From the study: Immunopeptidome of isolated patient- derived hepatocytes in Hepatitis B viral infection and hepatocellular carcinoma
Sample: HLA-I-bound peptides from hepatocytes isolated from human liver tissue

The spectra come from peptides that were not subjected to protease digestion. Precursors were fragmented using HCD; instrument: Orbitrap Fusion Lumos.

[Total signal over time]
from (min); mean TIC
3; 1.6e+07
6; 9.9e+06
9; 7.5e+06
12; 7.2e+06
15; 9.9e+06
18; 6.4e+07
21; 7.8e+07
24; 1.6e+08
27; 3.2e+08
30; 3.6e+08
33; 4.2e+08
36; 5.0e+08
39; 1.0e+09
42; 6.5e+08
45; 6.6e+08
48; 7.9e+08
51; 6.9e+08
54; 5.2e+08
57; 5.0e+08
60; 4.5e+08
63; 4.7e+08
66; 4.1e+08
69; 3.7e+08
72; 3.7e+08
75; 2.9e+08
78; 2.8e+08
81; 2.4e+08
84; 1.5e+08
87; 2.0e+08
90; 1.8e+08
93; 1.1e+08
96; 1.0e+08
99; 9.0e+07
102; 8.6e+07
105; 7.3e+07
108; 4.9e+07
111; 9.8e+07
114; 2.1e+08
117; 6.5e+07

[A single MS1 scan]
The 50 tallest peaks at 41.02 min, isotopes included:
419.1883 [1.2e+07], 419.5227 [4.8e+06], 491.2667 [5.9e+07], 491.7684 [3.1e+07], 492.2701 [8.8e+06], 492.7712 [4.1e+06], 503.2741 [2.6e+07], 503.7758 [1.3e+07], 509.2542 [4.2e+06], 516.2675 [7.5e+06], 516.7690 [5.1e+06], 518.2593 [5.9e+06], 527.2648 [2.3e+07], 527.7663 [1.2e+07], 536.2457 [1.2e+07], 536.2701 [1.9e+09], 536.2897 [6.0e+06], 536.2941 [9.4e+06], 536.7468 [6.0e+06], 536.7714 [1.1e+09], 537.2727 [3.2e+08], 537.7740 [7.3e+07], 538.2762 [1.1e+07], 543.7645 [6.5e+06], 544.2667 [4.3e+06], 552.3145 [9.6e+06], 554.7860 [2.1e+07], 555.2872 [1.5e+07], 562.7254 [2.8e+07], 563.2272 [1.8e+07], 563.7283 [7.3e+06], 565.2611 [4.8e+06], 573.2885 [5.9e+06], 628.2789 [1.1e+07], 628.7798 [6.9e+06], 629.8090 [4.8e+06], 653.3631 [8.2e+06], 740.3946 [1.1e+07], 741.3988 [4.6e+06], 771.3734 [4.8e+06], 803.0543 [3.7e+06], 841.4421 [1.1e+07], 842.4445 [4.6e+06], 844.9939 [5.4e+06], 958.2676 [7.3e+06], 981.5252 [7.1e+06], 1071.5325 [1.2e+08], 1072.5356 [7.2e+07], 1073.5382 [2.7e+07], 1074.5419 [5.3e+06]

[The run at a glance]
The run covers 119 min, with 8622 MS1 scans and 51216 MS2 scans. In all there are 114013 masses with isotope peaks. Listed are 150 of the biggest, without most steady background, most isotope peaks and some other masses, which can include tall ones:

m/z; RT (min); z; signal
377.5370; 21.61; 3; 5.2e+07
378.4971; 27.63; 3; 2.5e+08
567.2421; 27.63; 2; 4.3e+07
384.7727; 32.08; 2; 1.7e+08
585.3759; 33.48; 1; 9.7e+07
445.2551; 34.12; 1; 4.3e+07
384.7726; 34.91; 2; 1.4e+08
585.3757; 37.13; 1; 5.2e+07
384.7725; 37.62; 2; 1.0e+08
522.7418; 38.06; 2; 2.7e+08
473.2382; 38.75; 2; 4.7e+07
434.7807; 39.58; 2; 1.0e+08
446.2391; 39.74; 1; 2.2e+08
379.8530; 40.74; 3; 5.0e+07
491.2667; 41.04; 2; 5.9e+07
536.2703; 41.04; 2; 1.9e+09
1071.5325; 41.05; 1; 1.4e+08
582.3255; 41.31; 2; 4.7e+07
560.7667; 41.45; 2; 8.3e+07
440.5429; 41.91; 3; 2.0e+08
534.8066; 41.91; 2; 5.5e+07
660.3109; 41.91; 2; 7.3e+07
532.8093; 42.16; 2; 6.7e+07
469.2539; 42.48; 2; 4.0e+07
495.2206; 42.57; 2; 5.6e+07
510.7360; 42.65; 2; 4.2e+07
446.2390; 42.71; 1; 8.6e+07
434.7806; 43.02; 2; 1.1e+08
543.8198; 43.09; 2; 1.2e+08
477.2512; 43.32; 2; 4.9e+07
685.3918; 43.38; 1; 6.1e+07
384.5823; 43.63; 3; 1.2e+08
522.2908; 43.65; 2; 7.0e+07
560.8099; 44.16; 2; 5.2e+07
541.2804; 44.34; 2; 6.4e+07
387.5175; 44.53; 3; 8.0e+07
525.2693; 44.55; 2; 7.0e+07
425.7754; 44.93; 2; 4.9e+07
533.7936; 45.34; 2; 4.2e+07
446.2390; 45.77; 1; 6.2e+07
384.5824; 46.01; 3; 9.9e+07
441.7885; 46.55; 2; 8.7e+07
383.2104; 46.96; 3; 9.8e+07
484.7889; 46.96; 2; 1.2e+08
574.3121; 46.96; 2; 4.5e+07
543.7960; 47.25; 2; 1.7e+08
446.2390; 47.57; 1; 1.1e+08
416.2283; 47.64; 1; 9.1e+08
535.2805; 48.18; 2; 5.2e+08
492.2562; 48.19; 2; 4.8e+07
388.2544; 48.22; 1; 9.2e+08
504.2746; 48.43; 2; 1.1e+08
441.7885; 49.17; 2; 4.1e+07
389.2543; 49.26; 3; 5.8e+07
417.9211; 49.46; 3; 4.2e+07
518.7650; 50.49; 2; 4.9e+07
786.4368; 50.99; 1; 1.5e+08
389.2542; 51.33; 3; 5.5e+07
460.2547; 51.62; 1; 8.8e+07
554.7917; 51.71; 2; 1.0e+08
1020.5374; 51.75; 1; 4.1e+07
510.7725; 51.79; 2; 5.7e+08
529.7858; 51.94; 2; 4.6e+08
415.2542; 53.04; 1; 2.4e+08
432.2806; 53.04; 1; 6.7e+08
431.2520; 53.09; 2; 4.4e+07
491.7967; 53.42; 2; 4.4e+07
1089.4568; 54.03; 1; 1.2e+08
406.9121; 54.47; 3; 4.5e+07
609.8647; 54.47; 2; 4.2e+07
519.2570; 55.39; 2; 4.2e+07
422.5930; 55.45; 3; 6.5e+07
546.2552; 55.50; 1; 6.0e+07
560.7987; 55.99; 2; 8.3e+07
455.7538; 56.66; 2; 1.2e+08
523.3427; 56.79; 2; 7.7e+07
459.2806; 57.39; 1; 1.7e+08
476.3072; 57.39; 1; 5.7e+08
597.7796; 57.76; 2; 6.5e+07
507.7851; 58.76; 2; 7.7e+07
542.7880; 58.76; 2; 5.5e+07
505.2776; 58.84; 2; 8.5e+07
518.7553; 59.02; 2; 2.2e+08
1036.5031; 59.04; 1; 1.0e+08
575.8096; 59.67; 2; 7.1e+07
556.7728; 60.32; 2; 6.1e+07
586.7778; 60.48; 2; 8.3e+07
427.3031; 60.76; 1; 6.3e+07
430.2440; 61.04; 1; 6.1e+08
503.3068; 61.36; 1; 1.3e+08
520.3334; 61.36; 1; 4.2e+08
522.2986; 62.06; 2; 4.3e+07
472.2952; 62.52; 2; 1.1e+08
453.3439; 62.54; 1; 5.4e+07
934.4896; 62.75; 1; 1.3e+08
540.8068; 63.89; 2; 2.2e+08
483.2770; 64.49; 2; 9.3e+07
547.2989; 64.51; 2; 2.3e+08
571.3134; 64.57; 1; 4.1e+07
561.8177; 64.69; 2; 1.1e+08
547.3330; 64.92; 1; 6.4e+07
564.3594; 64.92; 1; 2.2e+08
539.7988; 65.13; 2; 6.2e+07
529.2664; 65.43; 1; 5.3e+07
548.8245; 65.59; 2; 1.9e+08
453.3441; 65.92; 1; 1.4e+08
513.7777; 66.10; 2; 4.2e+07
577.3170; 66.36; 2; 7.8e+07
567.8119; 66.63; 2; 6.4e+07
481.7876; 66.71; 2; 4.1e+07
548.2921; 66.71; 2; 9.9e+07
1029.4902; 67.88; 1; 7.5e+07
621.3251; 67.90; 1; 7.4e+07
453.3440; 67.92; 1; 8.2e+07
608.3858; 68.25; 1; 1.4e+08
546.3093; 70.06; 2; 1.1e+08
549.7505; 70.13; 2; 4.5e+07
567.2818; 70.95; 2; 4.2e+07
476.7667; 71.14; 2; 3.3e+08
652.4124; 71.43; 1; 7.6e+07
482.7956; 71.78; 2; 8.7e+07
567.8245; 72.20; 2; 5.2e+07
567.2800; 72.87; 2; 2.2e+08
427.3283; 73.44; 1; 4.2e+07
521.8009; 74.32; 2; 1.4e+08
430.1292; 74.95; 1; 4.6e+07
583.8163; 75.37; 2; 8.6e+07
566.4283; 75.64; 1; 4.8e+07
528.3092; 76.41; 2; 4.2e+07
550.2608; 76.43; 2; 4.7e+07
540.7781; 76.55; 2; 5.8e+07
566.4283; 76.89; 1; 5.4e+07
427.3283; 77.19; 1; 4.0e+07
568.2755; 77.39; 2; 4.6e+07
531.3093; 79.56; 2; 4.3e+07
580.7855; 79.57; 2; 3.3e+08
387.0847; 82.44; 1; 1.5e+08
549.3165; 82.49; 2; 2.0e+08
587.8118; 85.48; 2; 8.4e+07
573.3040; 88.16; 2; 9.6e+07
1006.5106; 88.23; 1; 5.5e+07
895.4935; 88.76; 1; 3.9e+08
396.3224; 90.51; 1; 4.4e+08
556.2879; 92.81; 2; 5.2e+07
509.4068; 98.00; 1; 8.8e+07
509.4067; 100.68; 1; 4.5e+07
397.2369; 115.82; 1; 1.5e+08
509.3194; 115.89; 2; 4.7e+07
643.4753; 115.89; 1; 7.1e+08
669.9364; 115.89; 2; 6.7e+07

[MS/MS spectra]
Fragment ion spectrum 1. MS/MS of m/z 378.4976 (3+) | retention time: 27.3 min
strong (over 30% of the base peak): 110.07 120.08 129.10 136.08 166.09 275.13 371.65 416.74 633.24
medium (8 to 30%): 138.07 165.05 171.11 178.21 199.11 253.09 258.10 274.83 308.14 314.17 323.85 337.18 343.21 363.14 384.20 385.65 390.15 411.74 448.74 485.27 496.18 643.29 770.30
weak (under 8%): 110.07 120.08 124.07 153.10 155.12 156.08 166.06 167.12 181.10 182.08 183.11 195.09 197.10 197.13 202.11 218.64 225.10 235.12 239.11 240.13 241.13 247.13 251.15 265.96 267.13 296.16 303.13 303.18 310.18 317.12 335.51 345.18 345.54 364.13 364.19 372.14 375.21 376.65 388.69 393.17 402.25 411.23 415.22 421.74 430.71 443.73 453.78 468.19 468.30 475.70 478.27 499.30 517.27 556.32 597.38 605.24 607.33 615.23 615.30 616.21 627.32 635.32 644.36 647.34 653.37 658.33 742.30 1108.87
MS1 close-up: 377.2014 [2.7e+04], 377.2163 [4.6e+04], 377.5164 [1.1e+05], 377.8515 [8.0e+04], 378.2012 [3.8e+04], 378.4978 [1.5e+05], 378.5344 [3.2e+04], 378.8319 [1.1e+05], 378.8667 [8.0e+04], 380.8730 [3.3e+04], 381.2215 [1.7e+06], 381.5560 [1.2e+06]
Matches:
  HHDQDHPTF, 99%
From: Alpha-1-antitrypsin (SERPINA1, P01009)
Annotated peaks: 110.07 = imm. H; 120.08 = imm. F; 138.07 = b2(2+); 166.09 = y1; 247.13 = a2; 267.13 = y2; 275.13 = b2; 317.12 = b5(2+); 364.19 = y3; 372.14 = b3-H2O; 376.65 = b6-H2O(2+); 385.65 = b6(2+); 390.15 = b3; 475.70 = b8-H2O(2+); 496.18 = internal HDQD; 605.24 = a5; 615.23 = b5-H2O; 616.21 = b5-NH3; 633.24 = b5; 742.30 = a6; 770.30 = b6

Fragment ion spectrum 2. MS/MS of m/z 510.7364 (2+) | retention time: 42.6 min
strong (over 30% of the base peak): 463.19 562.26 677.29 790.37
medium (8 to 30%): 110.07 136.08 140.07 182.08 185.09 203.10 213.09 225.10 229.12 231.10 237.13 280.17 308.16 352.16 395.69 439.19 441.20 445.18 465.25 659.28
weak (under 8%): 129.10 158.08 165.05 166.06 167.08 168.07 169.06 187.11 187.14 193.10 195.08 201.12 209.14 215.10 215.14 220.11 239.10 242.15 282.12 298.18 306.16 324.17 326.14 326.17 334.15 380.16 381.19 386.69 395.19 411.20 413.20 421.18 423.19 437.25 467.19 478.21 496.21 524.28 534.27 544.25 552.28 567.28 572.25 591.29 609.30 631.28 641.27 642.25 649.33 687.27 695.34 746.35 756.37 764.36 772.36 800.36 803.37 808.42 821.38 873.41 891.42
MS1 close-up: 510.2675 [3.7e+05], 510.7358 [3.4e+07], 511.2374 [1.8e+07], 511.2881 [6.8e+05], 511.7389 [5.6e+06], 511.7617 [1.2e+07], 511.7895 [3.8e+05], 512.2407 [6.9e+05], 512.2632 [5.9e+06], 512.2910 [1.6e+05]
Matches:
  ETIDVHSGY, 99%
From: Methylsterol monooxygenase 1 (MSMO1, Q15800)
Annotated peaks: 110.07 = imm. H; 136.08 = imm. Y; 182.08 = y1; 187.11 = internal DV-CO; 187.14 = internal TI-CO; 201.12 = internal ID-CO; 203.10 = a2; 209.14 = internal VH-CO; 213.09 = b2-H2O; 215.10 = internal DV; 215.14 = internal TI; 225.10 = internal HS; 229.12 = internal ID; 231.10 = b2; 237.13 = internal VH; 239.10 = y2; 282.12 = internal HSG; 306.16 = internal VHS-H2O; 324.17 = internal VHS; 326.14 = y3; 326.17 = b3-H2O; 352.16 = internal DVH; 381.19 = internal VHSG; 386.69 = y7-H2O(2+); 395.69 = y7(2+); 439.19 = internal DVHS; 441.20 = b4-H2O; 445.18 = y4-H2O; 463.19 = y4; 465.25 = internal IDVH; 544.25 = y5-H2O; 562.26 = y5; 659.28 = y6-H2O; 677.29 = y6; 695.34 = b6; 764.36 = b7-H2O; 772.36 = y7-H2O; 790.37 = y7; 821.38 = b8-H2O; 873.41 = y8-H2O; 891.42 = y8

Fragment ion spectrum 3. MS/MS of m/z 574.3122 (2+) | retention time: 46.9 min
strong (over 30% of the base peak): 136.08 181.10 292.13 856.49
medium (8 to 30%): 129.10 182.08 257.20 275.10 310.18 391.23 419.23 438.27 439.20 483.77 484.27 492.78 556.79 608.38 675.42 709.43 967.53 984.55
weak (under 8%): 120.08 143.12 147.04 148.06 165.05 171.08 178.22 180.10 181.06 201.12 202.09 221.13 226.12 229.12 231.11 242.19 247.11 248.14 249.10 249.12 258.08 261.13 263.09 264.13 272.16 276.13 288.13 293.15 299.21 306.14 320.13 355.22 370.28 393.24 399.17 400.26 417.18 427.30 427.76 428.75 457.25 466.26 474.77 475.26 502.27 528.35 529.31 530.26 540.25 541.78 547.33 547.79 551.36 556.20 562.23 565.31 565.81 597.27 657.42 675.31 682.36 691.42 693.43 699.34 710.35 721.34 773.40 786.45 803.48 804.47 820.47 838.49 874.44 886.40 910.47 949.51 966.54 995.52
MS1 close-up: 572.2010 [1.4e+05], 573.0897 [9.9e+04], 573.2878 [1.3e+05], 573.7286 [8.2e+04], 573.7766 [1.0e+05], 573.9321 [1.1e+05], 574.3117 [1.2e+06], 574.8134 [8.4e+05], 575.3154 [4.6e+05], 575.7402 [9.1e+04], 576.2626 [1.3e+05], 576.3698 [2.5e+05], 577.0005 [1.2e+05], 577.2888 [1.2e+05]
Matches:
  YQFTGIKKY, 99%
From: ATP synthase F(0) complex subunit k, mitochondrial (ATP5MK, Q96IX5)
Annotated peaks: 120.08 = imm. F; 136.08 = imm. Y; 182.08 = y1; 221.13 = internal FT-CO; 231.11 = internal FT-H2O; 242.19 = internal IK; 248.14 = internal QF-CO; 249.12 = internal FT; 257.20 = internal KK; 264.13 = a2; 272.16 = internal TGI; 275.10 = b2-NH3; 276.13 = internal QF; 288.13 = internal FTG-H2O; 292.13 = b2; 293.15 = y2-NH3; 299.21 = internal GIK; 306.14 = internal FTG; 310.18 = y2; 355.22 = y6(2+); 370.28 = internal IKK; 400.26 = internal TGIK; 419.23 = internal FTGI; 427.30 = internal GIKK; 428.75 = y7(2+); 438.27 = y3; 439.20 = b3; 474.77 = b8-H2O(2+); 475.26 = b8-NH3(2+); 483.77 = b8(2+); 484.27 = y8-NH3(2+); 492.78 = y8(2+); 540.25 = b4; 551.36 = y4; 565.31 = parent-H2O(2+); 565.81 = parent-H2O(2+)+i; 597.27 = b5; 608.38 = y5; 682.36 = a6; 691.42 = y6-H2O; 709.43 = y6; 710.35 = b6; 838.49 = y7-H2O; 856.49 = y7; 949.51 = b8-NH3; 966.54 = b8; 967.53 = y8-NH3; 984.55 = y8

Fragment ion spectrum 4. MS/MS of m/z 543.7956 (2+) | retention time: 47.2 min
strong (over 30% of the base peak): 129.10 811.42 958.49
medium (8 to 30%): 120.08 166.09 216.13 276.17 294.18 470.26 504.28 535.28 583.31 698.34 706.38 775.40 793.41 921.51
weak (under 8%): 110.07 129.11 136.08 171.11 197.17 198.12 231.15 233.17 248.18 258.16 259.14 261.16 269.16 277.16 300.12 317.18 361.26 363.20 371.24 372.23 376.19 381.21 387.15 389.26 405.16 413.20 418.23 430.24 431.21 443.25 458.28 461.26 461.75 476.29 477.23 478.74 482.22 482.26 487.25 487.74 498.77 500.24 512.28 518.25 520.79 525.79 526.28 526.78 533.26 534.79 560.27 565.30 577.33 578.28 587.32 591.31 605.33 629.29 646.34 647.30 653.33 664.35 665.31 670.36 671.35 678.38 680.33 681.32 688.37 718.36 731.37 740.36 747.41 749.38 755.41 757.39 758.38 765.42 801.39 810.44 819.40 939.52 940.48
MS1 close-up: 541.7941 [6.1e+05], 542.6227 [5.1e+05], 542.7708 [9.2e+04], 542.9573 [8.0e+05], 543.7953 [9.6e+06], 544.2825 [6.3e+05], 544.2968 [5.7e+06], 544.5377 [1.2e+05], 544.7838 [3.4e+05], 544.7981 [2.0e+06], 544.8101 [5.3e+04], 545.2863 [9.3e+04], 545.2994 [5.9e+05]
Matches:
  KFIDTTSKF, 99%
From: Large ribosomal subunit protein uL3 (RPL3, P39023) (or a close relative)
Annotated peaks: 120.08 = imm. F; 166.09 = y1; 198.12 = internal SK-H2O; 216.13 = internal SK; 233.17 = internal FI-CO; 248.18 = a2; 258.16 = b2-H2O; 259.14 = b2-NH3; 261.16 = internal FI; 276.17 = b2; 277.16 = y2-NH3; 294.18 = y2; 317.18 = internal TSK; 361.26 = a3; 363.20 = y3-H2O; 371.24 = b3-H2O; 372.23 = b3-NH3; 376.19 = internal FID; 381.21 = y3; 389.26 = b3; 405.16 = internal DTTS; 418.23 = internal TTSK; 431.21 = internal IDTT; 461.26 = b8(2+); 476.29 = a4; 477.23 = internal FIDT; 482.26 = y4; 487.25 = b4-NH3; 504.28 = b4; 534.79 = parent-H2O(2+); 535.28 = parent-NH3(2+); 565.30 = y5-H2O; 577.33 = a5; 583.31 = y5; 587.32 = b5-H2O; 605.33 = b5; 678.38 = a6; 680.33 = y6-H2O; 688.37 = b6-H2O; 698.34 = y6; 706.38 = b6; 765.42 = a7; 775.40 = b7-H2O; 793.41 = b7; 811.42 = y7; 921.51 = b8; 940.48 = y8-H2O; 958.49 = y8

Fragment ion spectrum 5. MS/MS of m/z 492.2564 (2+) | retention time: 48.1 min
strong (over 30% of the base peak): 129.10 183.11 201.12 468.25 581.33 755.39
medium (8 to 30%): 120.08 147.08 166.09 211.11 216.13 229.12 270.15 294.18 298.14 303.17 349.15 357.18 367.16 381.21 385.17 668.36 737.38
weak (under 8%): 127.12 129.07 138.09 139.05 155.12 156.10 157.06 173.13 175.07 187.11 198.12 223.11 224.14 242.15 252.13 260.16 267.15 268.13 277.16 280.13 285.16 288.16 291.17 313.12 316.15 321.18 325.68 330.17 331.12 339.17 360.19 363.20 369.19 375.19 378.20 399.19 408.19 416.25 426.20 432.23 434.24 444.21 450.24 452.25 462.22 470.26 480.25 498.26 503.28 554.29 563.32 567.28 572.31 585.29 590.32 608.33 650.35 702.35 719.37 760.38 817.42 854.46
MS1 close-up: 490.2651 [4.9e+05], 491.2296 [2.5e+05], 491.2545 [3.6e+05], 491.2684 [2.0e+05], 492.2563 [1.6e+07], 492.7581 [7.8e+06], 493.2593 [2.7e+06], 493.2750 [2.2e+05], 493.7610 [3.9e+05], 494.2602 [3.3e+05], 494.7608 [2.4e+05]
Matches:
  EVSSISSKF, 99%
From: CD2-associated protein (CD2AP, Q9Y5K6)
Annotated peaks: 120.08 = imm. F; 147.08 = internal SS-CO; 157.06 = internal SS-H2O; 166.09 = y1; 175.07 = internal SS; 187.11 = internal VS; 198.12 = internal SK-H2O; 201.12 = a2; 211.11 = b2-H2O; 216.13 = internal SK; 229.12 = b2; 277.16 = y2-NH3; 285.16 = internal SSK-H2O; 288.16 = a3; 291.17 = y5(2+); 294.18 = y2; 298.14 = b3-H2O; 303.17 = internal SSK; 316.15 = b3; 325.68 = y6-H2O(2+); 363.20 = y3-H2O; 369.19 = y7-H2O(2+); 375.19 = internal SSIS; 378.20 = y7(2+); 381.21 = y3; 385.17 = b4-H2O; 416.25 = internal ISSK; 450.24 = y4-H2O; 468.25 = y4; 498.26 = b5-H2O; 563.32 = y5-H2O; 581.33 = y5; 585.29 = b6-H2O; 650.35 = y6-H2O; 668.36 = y6; 737.38 = y7-H2O; 755.39 = y7; 854.46 = y8

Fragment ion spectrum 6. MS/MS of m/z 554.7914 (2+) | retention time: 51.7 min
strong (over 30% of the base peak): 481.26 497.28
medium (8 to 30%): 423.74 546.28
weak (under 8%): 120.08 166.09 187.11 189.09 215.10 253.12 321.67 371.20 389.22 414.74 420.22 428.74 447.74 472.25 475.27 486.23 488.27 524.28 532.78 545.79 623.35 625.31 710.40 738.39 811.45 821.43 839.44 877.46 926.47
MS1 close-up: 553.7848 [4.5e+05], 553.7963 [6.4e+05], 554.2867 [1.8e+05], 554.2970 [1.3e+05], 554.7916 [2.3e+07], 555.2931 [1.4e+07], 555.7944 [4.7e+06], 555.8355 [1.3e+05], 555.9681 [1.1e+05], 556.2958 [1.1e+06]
Matches:
  DVRDRITSF, 99%
From: Protein diaphanous homolog 2 (DIAPH2, O60879)
Annotated peaks: 120.08 = imm. F; 166.09 = y1; 187.11 = a2; 189.09 = internal TS; 215.10 = b2; 253.12 = y2; 321.67 = b5(2+); 371.20 = b3; 420.22 = b7-NH3(2+); 428.74 = b7(2+); 447.74 = y7(2+); 472.25 = b8(2+); 486.23 = b4; 488.27 = y8-H2O(2+); 497.28 = y8(2+); 545.79 = parent-H2O(2+); 546.28 = parent-NH3(2+); 623.35 = y5; 625.31 = b5-NH3; 738.39 = y6; 839.44 = b7-NH3; 877.46 = y7-NH3; 926.47 = b8-NH3

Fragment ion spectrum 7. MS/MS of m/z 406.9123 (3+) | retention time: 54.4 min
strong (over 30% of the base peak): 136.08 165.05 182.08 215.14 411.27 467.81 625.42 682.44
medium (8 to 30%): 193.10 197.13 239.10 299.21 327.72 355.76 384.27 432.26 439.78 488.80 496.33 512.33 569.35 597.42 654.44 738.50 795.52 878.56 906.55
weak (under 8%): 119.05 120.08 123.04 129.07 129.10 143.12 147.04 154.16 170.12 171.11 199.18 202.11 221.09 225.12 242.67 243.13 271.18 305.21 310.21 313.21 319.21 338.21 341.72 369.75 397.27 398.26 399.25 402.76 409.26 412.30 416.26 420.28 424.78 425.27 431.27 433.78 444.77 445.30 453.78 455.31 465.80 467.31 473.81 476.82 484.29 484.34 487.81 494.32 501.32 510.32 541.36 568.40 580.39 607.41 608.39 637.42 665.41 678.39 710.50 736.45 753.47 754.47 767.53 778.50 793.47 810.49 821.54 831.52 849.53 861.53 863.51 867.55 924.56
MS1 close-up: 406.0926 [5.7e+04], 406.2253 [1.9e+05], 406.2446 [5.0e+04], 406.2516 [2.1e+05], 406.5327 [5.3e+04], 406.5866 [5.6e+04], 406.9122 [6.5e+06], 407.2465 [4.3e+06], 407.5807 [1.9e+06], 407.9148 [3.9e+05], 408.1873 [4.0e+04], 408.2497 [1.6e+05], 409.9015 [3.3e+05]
Matches:
  EIIGKRGIIGY, 99%
From: ATP synthase F(0) complex subunit g, mitochondrial (ATP5MG, O75964)
Annotated peaks: 136.08 = imm. Y; 182.08 = y1; 215.14 = a2; 221.09 = y2-H2O; 225.12 = b2-H2O; 239.10 = y2; 243.13 = b2; 338.21 = b3-H2O; 399.25 = internal GKRG; 425.27 = b8-H2O(2+); 432.26 = y8(2+); 455.31 = internal IGKR; 488.80 = y9(2+); 510.32 = b10-H2O(2+); 678.39 = y6; 736.45 = b7-H2O; 849.53 = b8-H2O; 863.51 = y8; 867.55 = b8

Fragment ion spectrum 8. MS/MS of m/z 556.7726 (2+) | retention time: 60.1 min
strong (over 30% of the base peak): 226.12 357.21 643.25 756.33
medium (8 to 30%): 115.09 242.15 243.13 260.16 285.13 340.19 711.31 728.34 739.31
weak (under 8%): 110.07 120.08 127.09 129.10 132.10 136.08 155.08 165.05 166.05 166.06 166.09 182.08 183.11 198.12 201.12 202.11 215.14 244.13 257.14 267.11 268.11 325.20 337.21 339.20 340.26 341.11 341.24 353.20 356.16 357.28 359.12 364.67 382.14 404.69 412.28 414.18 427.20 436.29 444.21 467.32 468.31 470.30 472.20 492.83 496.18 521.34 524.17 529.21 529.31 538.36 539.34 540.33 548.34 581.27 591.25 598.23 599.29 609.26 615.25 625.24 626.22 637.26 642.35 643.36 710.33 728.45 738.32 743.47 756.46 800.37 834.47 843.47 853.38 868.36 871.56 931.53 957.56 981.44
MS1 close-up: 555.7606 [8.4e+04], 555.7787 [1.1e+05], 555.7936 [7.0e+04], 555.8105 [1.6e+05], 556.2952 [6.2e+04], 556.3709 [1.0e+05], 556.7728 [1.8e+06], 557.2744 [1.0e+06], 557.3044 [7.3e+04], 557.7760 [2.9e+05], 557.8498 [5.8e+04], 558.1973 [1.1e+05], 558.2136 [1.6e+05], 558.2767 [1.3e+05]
Matches:
  FHEDNIPQL, 99%
From: Phenylalanine-4-hydroxylase (PAH, P00439)
Annotated peaks: 110.07 = imm. H; 120.08 = imm. F; 132.10 = y1; 198.12 = internal PQ-CO; 226.12 = internal PQ; 242.15 = y2-H2O; 243.13 = y2-NH3; 257.14 = a2; 260.16 = y2; 267.11 = internal HE; 285.13 = b2; 339.20 = y3-H2O; 340.19 = y3-NH3; 341.11 = internal EDN-H2O; 357.21 = y3; 359.12 = internal EDN; 382.14 = internal HED; 414.18 = b3; 427.20 = b7(2+); 470.30 = y4; 472.20 = internal EDNI; 496.18 = internal HEDN; 529.21 = b4; 615.25 = a5; 625.24 = b5-H2O; 626.22 = b5-NH3; 643.25 = b5; 728.34 = a6; 738.32 = b6-H2O; 739.31 = b6-NH3; 756.33 = b6; 853.38 = b7; 981.44 = b8

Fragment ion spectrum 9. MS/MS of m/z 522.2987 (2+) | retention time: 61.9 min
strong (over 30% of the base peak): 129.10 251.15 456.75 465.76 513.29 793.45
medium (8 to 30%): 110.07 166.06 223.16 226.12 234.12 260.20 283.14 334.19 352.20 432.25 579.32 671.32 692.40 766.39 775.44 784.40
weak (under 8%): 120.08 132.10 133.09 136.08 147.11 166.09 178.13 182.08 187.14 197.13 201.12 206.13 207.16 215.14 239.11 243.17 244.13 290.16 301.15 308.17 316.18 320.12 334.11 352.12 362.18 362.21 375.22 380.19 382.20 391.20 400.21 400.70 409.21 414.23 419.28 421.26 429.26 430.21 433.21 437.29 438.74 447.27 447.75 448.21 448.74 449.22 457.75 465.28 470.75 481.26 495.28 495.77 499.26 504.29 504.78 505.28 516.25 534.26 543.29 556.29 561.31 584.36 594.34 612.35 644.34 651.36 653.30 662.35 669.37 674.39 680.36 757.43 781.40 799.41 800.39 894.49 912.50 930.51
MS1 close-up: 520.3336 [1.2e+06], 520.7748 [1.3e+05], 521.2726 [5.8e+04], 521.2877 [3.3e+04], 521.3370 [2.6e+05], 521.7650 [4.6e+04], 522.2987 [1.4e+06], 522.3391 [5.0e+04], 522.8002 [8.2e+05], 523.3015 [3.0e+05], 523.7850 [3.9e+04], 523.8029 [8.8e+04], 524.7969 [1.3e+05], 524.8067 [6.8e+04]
Matches:
  LHTLFGDKL, 99%
From: Albumin (ALB, P02768)
Annotated peaks: 110.07 = imm. H; 120.08 = imm. F; 132.10 = y1; 187.14 = internal TL-CO; 197.13 = internal TL-H2O; 215.14 = internal TL; 223.16 = a2; 239.11 = internal HT; 243.17 = y2-NH3; 244.13 = internal DK; 251.15 = b2; 260.20 = y2; 290.16 = y5(2+); 301.15 = internal GDK; 320.12 = internal FGD; 334.19 = b3-H2O; 352.20 = b3; 362.21 = internal TLF; 375.22 = y3; 414.23 = y4-H2O; 432.25 = y4; 433.21 = internal LFGD; 437.29 = a4; 447.27 = b4-H2O; 447.75 = b8-H2O(2+); 456.75 = b8(2+); 465.28 = b4; 465.76 = y8(2+); 499.26 = internal HTLF; 513.29 = parent-H2O(2+); 561.31 = y5-H2O; 579.32 = y5; 584.36 = a5; 594.34 = b5-H2O; 612.35 = b5; 651.36 = b6-H2O; 669.37 = b6; 674.39 = y6-H2O; 692.40 = y6; 766.39 = b7-H2O; 775.44 = y7-H2O; 784.40 = b7; 793.45 = y7; 894.49 = b8-H2O; 912.50 = b8; 930.51 = y8

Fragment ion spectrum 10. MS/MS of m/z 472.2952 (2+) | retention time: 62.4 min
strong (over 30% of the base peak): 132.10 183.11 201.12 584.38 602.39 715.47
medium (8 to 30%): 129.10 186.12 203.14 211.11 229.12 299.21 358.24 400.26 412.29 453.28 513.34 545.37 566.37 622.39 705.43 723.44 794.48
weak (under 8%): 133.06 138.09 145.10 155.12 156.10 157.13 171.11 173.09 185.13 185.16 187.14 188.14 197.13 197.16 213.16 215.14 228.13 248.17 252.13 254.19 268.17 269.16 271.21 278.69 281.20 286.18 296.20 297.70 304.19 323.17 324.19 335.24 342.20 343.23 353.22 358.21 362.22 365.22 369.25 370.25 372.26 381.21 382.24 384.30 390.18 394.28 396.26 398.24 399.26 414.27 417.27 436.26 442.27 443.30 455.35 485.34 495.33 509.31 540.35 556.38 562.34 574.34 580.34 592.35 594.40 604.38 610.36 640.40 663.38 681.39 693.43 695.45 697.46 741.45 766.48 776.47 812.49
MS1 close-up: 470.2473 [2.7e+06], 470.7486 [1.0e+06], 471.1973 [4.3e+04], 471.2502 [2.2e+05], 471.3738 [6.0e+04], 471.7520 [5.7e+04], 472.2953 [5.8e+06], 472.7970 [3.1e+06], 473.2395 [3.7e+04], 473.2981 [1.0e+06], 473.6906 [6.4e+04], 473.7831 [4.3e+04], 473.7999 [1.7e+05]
Matches:
  EVIGKITAL, 99%
From: Centromere/kinetochore protein zw10 homolog (ZW10, O43264)
Annotated peaks: 132.10 = y1; 145.10 = internal TA-CO; 171.11 = internal IG; 173.09 = internal TA; 185.13 = y2-H2O; 185.16 = internal VI-CO; 186.12 = internal GK; 187.14 = internal IT-CO; 197.13 = internal IT-H2O; 201.12 = a2; 203.14 = y2; 211.11 = b2-H2O; 213.16 = internal VI; 215.14 = internal IT; 229.12 = b2; 286.18 = y3-H2O; 299.21 = internal IGK; 304.19 = y3; 324.19 = b3-H2O; 342.20 = b3; 343.23 = internal KIT; 358.24 = y7(2+); 362.22 = b7-H2O(2+); 381.21 = b4-H2O; 399.26 = y4-H2O; 400.26 = internal GKIT; 412.29 = internal IGKI; 414.27 = internal KITA; 417.27 = y4; 509.31 = b5-H2O; 545.37 = y5; 584.38 = y6-H2O; 602.39 = y6; 622.39 = b6-H2O; 640.40 = b6; 697.46 = y7-H2O; 715.47 = y7; 723.44 = b7-H2O; 741.45 = b7; 794.48 = b8-H2O; 812.49 = b8

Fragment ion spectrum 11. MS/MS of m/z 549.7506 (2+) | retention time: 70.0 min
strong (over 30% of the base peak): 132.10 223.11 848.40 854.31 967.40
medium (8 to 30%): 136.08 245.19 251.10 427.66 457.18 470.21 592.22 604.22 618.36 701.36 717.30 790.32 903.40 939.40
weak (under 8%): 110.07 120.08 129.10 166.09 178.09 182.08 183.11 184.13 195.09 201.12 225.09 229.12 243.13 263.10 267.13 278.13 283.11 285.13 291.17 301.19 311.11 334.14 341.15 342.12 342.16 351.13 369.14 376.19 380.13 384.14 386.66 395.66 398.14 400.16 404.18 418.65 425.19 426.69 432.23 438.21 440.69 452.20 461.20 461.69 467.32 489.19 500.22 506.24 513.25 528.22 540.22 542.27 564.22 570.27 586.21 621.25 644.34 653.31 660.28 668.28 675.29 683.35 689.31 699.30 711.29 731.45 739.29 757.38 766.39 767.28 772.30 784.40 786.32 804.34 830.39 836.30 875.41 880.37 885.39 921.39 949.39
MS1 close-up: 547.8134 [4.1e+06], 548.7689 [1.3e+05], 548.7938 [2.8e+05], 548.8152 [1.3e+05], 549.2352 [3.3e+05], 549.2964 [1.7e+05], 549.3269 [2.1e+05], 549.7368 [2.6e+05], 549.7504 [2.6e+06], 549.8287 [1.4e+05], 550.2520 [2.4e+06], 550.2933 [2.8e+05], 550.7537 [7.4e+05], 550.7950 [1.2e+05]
Matches:
  SYM[Oxidation]GHFDLL, 99%
From: Splicing factor 3B subunit 5 (SF3B5, Q9BWJ5)
Annotated peaks: 110.07 = imm. H; 120.08 = imm. F; 132.10 = y1; 136.08 = imm. Y; 195.09 = internal GH; 201.12 = internal DL-CO; 223.11 = a2; 229.12 = internal DL; 245.19 = y2; 251.10 = b2; 263.10 = internal FD; 283.11 = internal YM[Oxidation]-CO; 285.13 = internal HF; 311.11 = internal YM[Oxidation]; 334.14 = b3-CH4SO; 342.12 = internal M[Oxidation]GH; 342.16 = internal GHF; 376.19 = internal FDL; 380.13 = b3-H2O; 398.14 = b3; 400.16 = internal HFD; 418.65 = b7-H2O(2+); 427.66 = b7(2+); 457.18 = internal GHFD; 489.19 = internal M[Oxidation]GHF; 506.24 = y8(2+); 513.25 = internal HFDL; 528.22 = b5-CH4SO; 564.22 = a5; 592.22 = b5; 644.34 = y5; 675.29 = b6-CH4SO; 683.35 = y6-H2O; 701.36 = y6; 711.29 = a6; 739.29 = b6; 784.40 = y7-CH4SO; 790.32 = b7-CH4SO; 830.39 = y7-H2O; 836.30 = b7-H2O; 848.40 = y7; 854.31 = b7; 903.40 = b8-CH4SO; 939.40 = a8; 949.39 = b8-H2O; 967.40 = b8

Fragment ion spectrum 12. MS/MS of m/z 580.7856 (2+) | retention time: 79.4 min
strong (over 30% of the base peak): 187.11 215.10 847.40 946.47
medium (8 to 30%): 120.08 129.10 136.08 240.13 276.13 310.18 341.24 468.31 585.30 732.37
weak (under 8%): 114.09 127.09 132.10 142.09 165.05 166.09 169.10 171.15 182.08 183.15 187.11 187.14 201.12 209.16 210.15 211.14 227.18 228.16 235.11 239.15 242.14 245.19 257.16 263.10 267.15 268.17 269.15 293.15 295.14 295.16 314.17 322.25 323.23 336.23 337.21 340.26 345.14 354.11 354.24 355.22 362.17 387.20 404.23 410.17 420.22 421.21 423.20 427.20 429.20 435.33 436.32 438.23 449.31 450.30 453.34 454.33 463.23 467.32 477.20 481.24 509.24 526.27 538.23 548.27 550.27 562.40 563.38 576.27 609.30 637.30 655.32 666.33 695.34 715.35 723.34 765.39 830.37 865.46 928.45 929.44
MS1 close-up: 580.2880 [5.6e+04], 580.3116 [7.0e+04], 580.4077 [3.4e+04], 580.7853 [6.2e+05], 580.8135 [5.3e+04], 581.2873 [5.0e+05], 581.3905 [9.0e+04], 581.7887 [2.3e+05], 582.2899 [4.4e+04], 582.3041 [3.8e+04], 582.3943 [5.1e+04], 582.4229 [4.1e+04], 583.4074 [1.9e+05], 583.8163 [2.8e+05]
Matches:
  DVVDFFQKY, 99%
From: Kynurenine 3-monooxygenase (KMO, O15229)
Annotated peaks: 120.08 = imm. F; 136.08 = imm. Y; 182.08 = y1; 187.11 = a2; 215.10 = b2; 235.11 = internal DF-CO; 257.16 = internal QK; 263.10 = internal DF; 267.15 = internal FF-CO; 276.13 = internal FQ; 295.14 = internal FF; 310.18 = y2; 314.17 = b3; 362.17 = internal VDF; 404.23 = internal FQK; 410.17 = internal DFF; 420.22 = y3-H2O; 421.21 = y3-NH3; 423.20 = internal FFQ; 429.20 = b4; 438.23 = y3; 481.24 = b8-H2O(2+); 509.24 = internal VDFF; 538.23 = internal DFFQ; 548.27 = a5; 576.27 = b5; 585.30 = y4; 695.34 = a6; 715.35 = y5-NH3; 723.34 = b6; 732.37 = y5; 830.37 = y6-NH3; 847.40 = y6; 928.45 = y7-H2O; 929.44 = y7-NH3; 946.47 = y7

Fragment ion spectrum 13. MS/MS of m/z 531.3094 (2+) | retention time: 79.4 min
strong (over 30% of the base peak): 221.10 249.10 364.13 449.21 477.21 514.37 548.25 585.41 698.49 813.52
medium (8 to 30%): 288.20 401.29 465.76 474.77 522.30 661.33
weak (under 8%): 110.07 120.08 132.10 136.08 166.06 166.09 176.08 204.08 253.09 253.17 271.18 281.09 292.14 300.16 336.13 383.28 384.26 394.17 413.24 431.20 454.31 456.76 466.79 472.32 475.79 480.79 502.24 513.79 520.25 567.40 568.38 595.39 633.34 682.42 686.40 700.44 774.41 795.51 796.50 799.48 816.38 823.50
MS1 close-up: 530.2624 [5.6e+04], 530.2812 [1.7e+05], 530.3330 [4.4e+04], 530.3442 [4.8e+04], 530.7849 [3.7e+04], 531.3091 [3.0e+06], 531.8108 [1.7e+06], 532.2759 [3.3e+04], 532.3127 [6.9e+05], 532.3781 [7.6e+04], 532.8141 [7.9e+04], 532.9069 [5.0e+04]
Matches:
  [Gln->pyro-Glu]-QHDLALLRL, 99%
From: Coagulation factor XII (F12, P00748)
Annotated peaks: 110.07 = imm. H; 132.10 = y1; 221.10 = a2; 249.10 = b2; 253.09 = internal HD; 271.18 = y2-NH3; 288.20 = y2; 300.16 = internal DLA; 336.13 = a3; 364.13 = b3; 383.28 = y3-H2O; 384.26 = y3-NH3; 401.29 = y3; 413.24 = internal DLAL; 449.21 = a4; 454.31 = internal ALLR; 456.76 = b8-H2O(2+); 465.76 = b8(2+); 466.79 = y8-H2O(2+); 475.79 = y8(2+); 477.21 = b4; 514.37 = y4; 520.25 = a5; 522.30 = parent-H2O(2+); 548.25 = b5; 568.38 = y5-NH3; 585.41 = y5; 633.34 = a6; 661.33 = b6; 698.49 = y6; 774.41 = b7; 795.51 = y7-H2O; 796.50 = y7-NH3; 813.52 = y7

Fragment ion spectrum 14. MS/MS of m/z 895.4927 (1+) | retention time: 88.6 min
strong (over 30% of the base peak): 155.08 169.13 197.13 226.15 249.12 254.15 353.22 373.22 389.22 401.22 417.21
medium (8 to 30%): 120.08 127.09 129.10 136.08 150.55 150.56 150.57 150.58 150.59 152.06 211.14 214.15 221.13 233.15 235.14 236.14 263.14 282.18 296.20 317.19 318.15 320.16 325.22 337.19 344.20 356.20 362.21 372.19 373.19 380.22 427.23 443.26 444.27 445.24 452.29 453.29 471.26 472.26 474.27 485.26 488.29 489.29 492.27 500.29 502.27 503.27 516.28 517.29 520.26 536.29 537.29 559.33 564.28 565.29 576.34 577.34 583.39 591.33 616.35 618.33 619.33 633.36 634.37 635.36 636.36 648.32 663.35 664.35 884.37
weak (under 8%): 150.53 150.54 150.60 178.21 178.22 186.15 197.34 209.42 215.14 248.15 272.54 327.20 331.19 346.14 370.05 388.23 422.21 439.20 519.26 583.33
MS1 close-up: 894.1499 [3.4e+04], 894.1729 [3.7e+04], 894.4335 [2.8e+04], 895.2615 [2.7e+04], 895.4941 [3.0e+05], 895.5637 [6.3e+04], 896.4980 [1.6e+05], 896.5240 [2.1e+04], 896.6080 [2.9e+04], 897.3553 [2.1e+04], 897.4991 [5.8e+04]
Matches:
  VYGPVFTL, 90%
From: Cytochrome P450 2C9 (CYP2C9, P11712)
Annotated peaks: 120.08 = imm. F; 136.08 = imm. Y; 215.14 = y2-H2O; 233.15 = y2; 235.14 = a2; 263.14 = b2; 320.16 = b3; 362.21 = y3-H2O; 380.22 = y3; 389.22 = a4; 417.21 = b4; 488.29 = a5; 516.28 = b5; 576.34 = y5; 633.36 = y6; 635.36 = a6; 663.35 = b6

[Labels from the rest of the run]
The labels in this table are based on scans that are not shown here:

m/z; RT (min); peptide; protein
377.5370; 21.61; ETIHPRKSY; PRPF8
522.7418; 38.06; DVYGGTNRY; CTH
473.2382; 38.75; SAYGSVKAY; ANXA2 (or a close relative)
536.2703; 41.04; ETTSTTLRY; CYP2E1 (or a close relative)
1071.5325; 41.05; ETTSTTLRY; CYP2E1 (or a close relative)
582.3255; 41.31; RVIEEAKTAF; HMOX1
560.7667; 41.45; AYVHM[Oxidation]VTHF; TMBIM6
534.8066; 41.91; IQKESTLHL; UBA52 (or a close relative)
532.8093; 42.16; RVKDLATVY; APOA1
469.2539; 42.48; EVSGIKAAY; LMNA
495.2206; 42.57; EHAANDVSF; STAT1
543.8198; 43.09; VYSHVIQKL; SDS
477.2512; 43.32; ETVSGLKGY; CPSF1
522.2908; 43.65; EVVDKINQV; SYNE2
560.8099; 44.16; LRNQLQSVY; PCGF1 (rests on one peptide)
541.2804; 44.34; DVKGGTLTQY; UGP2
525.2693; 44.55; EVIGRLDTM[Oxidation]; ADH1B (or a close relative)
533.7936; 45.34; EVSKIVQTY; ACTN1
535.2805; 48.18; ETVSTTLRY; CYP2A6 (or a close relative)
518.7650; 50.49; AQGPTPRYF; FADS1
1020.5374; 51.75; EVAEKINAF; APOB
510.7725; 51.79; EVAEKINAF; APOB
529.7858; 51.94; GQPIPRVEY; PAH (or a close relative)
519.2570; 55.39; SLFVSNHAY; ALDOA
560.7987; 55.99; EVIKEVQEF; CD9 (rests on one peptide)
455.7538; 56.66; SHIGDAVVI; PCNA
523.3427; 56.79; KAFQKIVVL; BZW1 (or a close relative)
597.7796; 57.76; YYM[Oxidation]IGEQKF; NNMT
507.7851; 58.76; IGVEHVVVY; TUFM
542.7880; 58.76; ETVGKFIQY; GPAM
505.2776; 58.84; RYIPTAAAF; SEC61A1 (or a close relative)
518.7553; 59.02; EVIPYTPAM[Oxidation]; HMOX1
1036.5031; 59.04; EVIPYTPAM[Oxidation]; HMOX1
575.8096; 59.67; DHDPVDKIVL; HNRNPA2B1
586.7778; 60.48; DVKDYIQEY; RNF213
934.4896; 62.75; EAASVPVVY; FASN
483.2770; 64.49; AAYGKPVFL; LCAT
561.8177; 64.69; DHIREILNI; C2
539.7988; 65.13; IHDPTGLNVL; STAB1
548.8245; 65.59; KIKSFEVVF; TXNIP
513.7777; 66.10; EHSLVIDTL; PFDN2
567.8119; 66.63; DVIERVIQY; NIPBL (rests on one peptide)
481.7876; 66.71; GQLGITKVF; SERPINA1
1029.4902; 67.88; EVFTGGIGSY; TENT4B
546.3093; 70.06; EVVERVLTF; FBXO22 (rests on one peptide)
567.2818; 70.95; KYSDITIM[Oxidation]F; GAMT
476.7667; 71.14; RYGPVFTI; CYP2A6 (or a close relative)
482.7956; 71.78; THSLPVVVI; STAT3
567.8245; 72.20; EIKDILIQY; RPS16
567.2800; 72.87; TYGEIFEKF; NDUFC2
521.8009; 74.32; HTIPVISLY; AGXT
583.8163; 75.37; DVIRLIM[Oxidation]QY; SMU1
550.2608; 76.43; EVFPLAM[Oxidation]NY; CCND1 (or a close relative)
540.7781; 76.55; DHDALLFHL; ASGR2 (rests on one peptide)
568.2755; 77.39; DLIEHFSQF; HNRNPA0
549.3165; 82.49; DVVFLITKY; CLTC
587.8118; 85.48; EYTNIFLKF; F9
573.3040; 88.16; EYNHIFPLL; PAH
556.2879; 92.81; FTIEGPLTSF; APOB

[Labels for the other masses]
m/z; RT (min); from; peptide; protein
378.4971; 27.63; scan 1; HHDQDHPTF; SERPINA1
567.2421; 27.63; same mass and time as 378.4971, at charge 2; HHDQDHPTF; SERPINA1
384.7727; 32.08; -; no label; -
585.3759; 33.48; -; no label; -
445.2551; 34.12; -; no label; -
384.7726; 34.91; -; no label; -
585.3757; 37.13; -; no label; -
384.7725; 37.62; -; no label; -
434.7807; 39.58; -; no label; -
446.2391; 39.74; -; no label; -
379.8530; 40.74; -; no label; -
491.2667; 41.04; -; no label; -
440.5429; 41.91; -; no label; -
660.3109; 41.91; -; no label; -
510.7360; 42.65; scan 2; ETIDVHSGY; MSMO1
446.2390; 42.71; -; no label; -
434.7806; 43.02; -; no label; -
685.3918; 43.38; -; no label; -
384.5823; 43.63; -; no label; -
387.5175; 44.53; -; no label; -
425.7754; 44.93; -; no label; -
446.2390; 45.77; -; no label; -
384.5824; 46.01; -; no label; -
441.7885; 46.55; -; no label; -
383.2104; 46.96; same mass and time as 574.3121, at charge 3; YQFTGIKKY; ATP5MK
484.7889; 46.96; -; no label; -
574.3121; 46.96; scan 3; YQFTGIKKY; ATP5MK
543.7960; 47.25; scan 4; KFIDTTSKF; RPL3 (or a close relative)
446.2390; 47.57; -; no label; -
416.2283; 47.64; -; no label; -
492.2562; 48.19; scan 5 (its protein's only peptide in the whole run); EVSSISSKF; CD2AP (rests on one peptide)
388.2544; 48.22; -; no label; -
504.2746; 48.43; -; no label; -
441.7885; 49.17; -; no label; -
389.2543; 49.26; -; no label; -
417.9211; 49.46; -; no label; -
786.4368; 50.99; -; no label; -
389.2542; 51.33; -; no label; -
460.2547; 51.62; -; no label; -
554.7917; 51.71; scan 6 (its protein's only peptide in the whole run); DVRDRITSF; DIAPH2 (rests on one peptide)
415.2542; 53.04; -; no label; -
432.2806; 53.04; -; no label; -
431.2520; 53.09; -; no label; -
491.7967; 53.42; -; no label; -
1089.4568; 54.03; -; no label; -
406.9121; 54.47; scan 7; EIIGKRGIIGY; ATP5MG
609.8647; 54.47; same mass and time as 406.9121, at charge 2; EIIGKRGIIGY; ATP5MG
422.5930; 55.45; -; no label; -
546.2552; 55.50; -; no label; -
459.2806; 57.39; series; likely a PEG-type polymer or detergent, in a series 44.026 Da apart in neutral mass; -
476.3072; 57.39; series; likely a PEG-type polymer or detergent, in a series 44.026 Da apart in neutral mass; -
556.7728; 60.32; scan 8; FHEDNIPQL; PAH
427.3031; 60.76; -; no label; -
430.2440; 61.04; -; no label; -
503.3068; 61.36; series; likely a PEG-type polymer or detergent, in a series 44.026 Da apart in neutral mass; -
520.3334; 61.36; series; likely a PEG-type polymer or detergent, in a series 44.026 Da apart in neutral mass; -
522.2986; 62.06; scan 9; LHTLFGDKL; ALB
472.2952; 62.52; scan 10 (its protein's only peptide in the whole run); EVIGKITAL; ZW10 (rests on one peptide)
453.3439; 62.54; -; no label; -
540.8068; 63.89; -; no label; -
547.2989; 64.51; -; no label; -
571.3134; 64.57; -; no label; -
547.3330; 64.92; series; likely a PEG-type polymer or detergent, in a series 44.026 Da apart in neutral mass; -
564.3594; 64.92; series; likely a PEG-type polymer or detergent, in a series 44.026 Da apart in neutral mass; -
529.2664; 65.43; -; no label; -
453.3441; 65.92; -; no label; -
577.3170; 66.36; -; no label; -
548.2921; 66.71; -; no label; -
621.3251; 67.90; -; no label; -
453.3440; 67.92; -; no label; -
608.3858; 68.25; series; likely a PEG-type polymer or detergent, in a series 44.026 Da apart in neutral mass; -
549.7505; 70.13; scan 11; SYM[Oxidation]GHFDLL; SF3B5
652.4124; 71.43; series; likely a PEG-type polymer or detergent, in a series 44.026 Da apart in neutral mass; -
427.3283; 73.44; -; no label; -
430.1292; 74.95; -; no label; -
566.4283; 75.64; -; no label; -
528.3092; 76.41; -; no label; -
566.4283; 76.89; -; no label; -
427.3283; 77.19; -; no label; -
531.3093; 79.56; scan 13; [Gln->pyro-Glu]-QHDLALLRL; F12
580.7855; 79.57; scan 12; DVVDFFQKY; KMO
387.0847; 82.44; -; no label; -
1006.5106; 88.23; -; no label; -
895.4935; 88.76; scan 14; VYGPVFTL; CYP2C9
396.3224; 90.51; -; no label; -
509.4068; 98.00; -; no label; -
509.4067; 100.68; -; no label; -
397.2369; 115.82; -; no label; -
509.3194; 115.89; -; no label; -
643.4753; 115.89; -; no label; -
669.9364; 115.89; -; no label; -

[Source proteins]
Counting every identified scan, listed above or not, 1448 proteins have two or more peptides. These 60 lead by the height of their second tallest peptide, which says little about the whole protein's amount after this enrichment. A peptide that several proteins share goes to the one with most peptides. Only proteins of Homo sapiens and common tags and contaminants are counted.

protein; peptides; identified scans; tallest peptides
Cytochrome P450 2A6 (CYP2A6, P11509); 8; 12; 5.2e+08 3.3e+08 3.2e+07
Phenylalanine-4-hydroxylase (PAH, P00439); 9; 11; 4.6e+08 9.6e+07 6.1e+07
Apolipoprotein B-100 (APOB, P04114); 41; 44; 5.7e+08 5.2e+07 3.0e+07
Heme oxygenase 1 (HMOX1, P09601); 4; 14; 2.2e+08 4.7e+07 1.5e+07
Alpha-1-antitrypsin (SERPINA1, P01009); 10; 12; 2.5e+08 4.1e+07 5.8e+06
Actin, cytoplasmic 2 (ACTG1, P63261); 15; 25; 2.7e+08 3.8e+07 3.3e+07
Fatty acid synthase (FASN, P49327); 17; 19; 1.3e+08 2.8e+07 1.8e+07
Tubulin beta-4B chain (TUBB4B, P68371) (or a close relative); 13; 21; 6.8e+07 2.7e+07 2.7e+07
Albumin (ALB, P02768); 10; 11; 4.3e+07 2.0e+07 1.5e+07
L-serine dehydratase/L-threonine deaminase (SDS, P20132); 3; 6; 1.2e+08 2.0e+07 1.4e+06
Heterogeneous nuclear ribonucleoprotein A0 (HNRNPA0, Q13151); 3; 3; 4.6e+07 2.0e+07 0
Methylsterol monooxygenase 1 (MSMO1, Q15800); 7; 10; 4.2e+07 1.8e+07 1.1e+07
Stabilin-1 (STAB1, Q9NY15); 14; 14; 6.2e+07 1.7e+07 3.3e+06
DAZ-associated protein 2 (DAZAP2, Q15038); 3; 3; 3.9e+07 1.7e+07 1.6e+07
Aldehyde oxidase (AOX1, Q06278); 10; 11; 1.6e+07 1.6e+07 1.3e+07
Nesprin-2 (SYNE2, Q8WXH0); 10; 13; 7.0e+07 1.5e+07 5.8e+06
Fibrinogen gamma chain (FGG, P02679); 7; 7; 3.0e+07 1.5e+07 5.3e+06
Clathrin heavy chain 1 (CLTC, Q00610); 14; 22; 2.0e+08 1.4e+07 1.3e+07
Fructose-bisphosphate aldolase A (ALDOA, P04075); 4; 4; 4.2e+07 1.4e+07 8.2e+06
Heterogeneous nuclear ribonucleoproteins A2/B1 (HNRNPA2B1, P22626); 4; 4; 7.1e+07 1.4e+07 1.4e+06
Dihydropyrimidine dehydrogenase [NADP(+)] (DPYD, Q12882); 9; 9; 2.3e+07 1.3e+07 7.4e+06
Beta-1-syntrophin (SNTB1, Q13884); 3; 3; 3.7e+07 1.3e+07 2.6e+06
Bax inhibitor 1 (TMBIM6, P55061); 4; 14; 8.3e+07 1.2e+07 1.1e+07
Apolipoprotein A-I (APOA1, P02647); 8; 8; 6.7e+07 1.2e+07 7.6e+06
Cold shock domain-containing protein E1 (CSDE1, O75534); 7; 7; 3.8e+07 1.2e+07 2.6e+06
Complement C3 (C3, P01024); 9; 15; 1.4e+07 1.1e+07 6.9e+06
Signal transducer and activator of transcription 3 (STAT3, P40763); 10; 11; 8.7e+07 1.1e+07 1.1e+07
Cytochrome P450 4A11 (CYP4A11, Q02928); 6; 9; 2.5e+07 1.1e+07 1.2e+06
Inter-alpha-trypsin inhibitor heavy chain H1 (ITIH1, P19827); 7; 7; 1.5e+07 1.1e+07 3.4e+06
Dolichyl-diphosphooligosaccharide--protein glycosyltransferase subunit 2 (RPN2, P04844); 6; 6; 3.1e+07 1.1e+07 7.5e+06
HLA class I histocompatibility antigen, alpha chain E (HLA-E, P13747); 5; 6; 1.3e+07 1.1e+07 5.4e+06
Heat shock 70 kDa protein 1A (HSPA1A, P0DMV8); 4; 6; 1.1e+07 1.1e+07 3.2e+06
Vimentin (VIM, P08670); 13; 13; 3.6e+07 1.0e+07 8.3e+06
Cytochrome P450 2C8 (CYP2C8, P10632); 4; 4; 2.8e+07 1.0e+07 2.3e+06
Ubiquilin-1 (UBQLN1, Q9UMX0) (or a close relative); 3; 3; 2.0e+07 1.0e+07 8.5e+05
Phosphatidylinositol 3,4,5-trisphosphate 5-phosphatase 1 (INPP5D, Q92835); 2; 2; 2.1e+07 9.6e+06
Unconventional myosin-Ic (MYO1C, O00159); 6; 7; 2.5e+07 9.5e+06 9.0e+05
Large ribosomal subunit protein uL6 (RPL9, P32969); 4; 5; 1.7e+07 9.4e+06 3.3e+05
Alpha-actinin-1 (ACTN1, P12814); 8; 8; 4.2e+07 9.1e+06 4.4e+06
Ras GTPase-activating-like protein IQGAP2 (IQGAP2, Q13576); 4; 4; 2.2e+07 9.0e+06 5.8e+06
Cell division cycle protein 27 homolog (CDC27, P30260); 3; 3; 2.0e+07 8.8e+06 6.6e+05
ADP-ribosylation factor GTPase-activating protein 3 (ARFGAP3, Q9NP61); 3; 3; 1.0e+07 8.7e+06 3.8e+05
Heterogeneous nuclear ribonucleoprotein L (HNRNPL, P14866); 5; 5; 1.1e+07 8.6e+06 1.7e+06
Fructose-bisphosphate aldolase B (ALDOB, P05062); 2; 2; 1.7e+07 8.6e+06
Transformation/transcription domain-associated protein (TRRAP, Q9Y4A5); 9; 9; 3.1e+07 8.3e+06 4.7e+06
Carbamoyl-phosphate synthase [ammonia], mitochondrial (CPS1, P31327); 216; 223; 3.9e+07 8.2e+06 7.7e+06
Hemoglobin subunit alpha (HBA1, P69905); 29; 29; 3.0e+07 8.1e+06 3.7e+06
ELAV-like protein 1 (ELAVL1, Q15717); 3; 4; 2.7e+07 8.1e+06 7.9e+05
Cytochrome P450 2C9 (CYP2C9, P11712); 6; 8; 3.9e+08 8.0e+06 8.8e+05
Macrophage colony-stimulating factor 1 receptor (CSF1R, P07333); 2; 3; 8.2e+06 7.9e+06
Spectrin beta chain, non-erythrocytic 1 (SPTBN1, Q01082); 12; 12; 1.8e+07 7.7e+06 3.3e+06
Alpha-taxilin (TXLNA, P40222); 4; 4; 1.9e+07 7.7e+06 4.2e+06
Integrin alpha-V (ITGAV, P06756); 4; 5; 9.8e+06 7.6e+06 2.1e+06
Glutamine--fructose-6-phosphate aminotransferase [isomerizing] 1 (GFPT1, Q06210); 4; 5; 1.1e+07 7.5e+06 1.1e+06
Ribosomal protein S6 kinase alpha-3 (RPS6KA3, P51812); 5; 5; 9.4e+06 7.4e+06 3.1e+06
Complement C4-A (C4A, P0C0L4) (or a close relative); 7; 8; 8.0e+06 7.3e+06 2.7e+06
Cytochrome c oxidase subunit 7C, mitochondrial (COX7C, P15954); 6; 6; 8.8e+06 7.3e+06 3.8e+06
Heterogeneous nuclear ribonucleoprotein M (HNRNPM, P52272); 2; 4; 3.0e+07 7.1e+06
Fibrinogen beta chain (FGB, P02675); 4; 4; 3.3e+07 7.0e+06 5.1e+06
SH3 and multiple ankyrin repeat domains protein 3 (SHANK3, Q9BYB0); 3; 3; 7.8e+06 6.8e+06 8.5e+05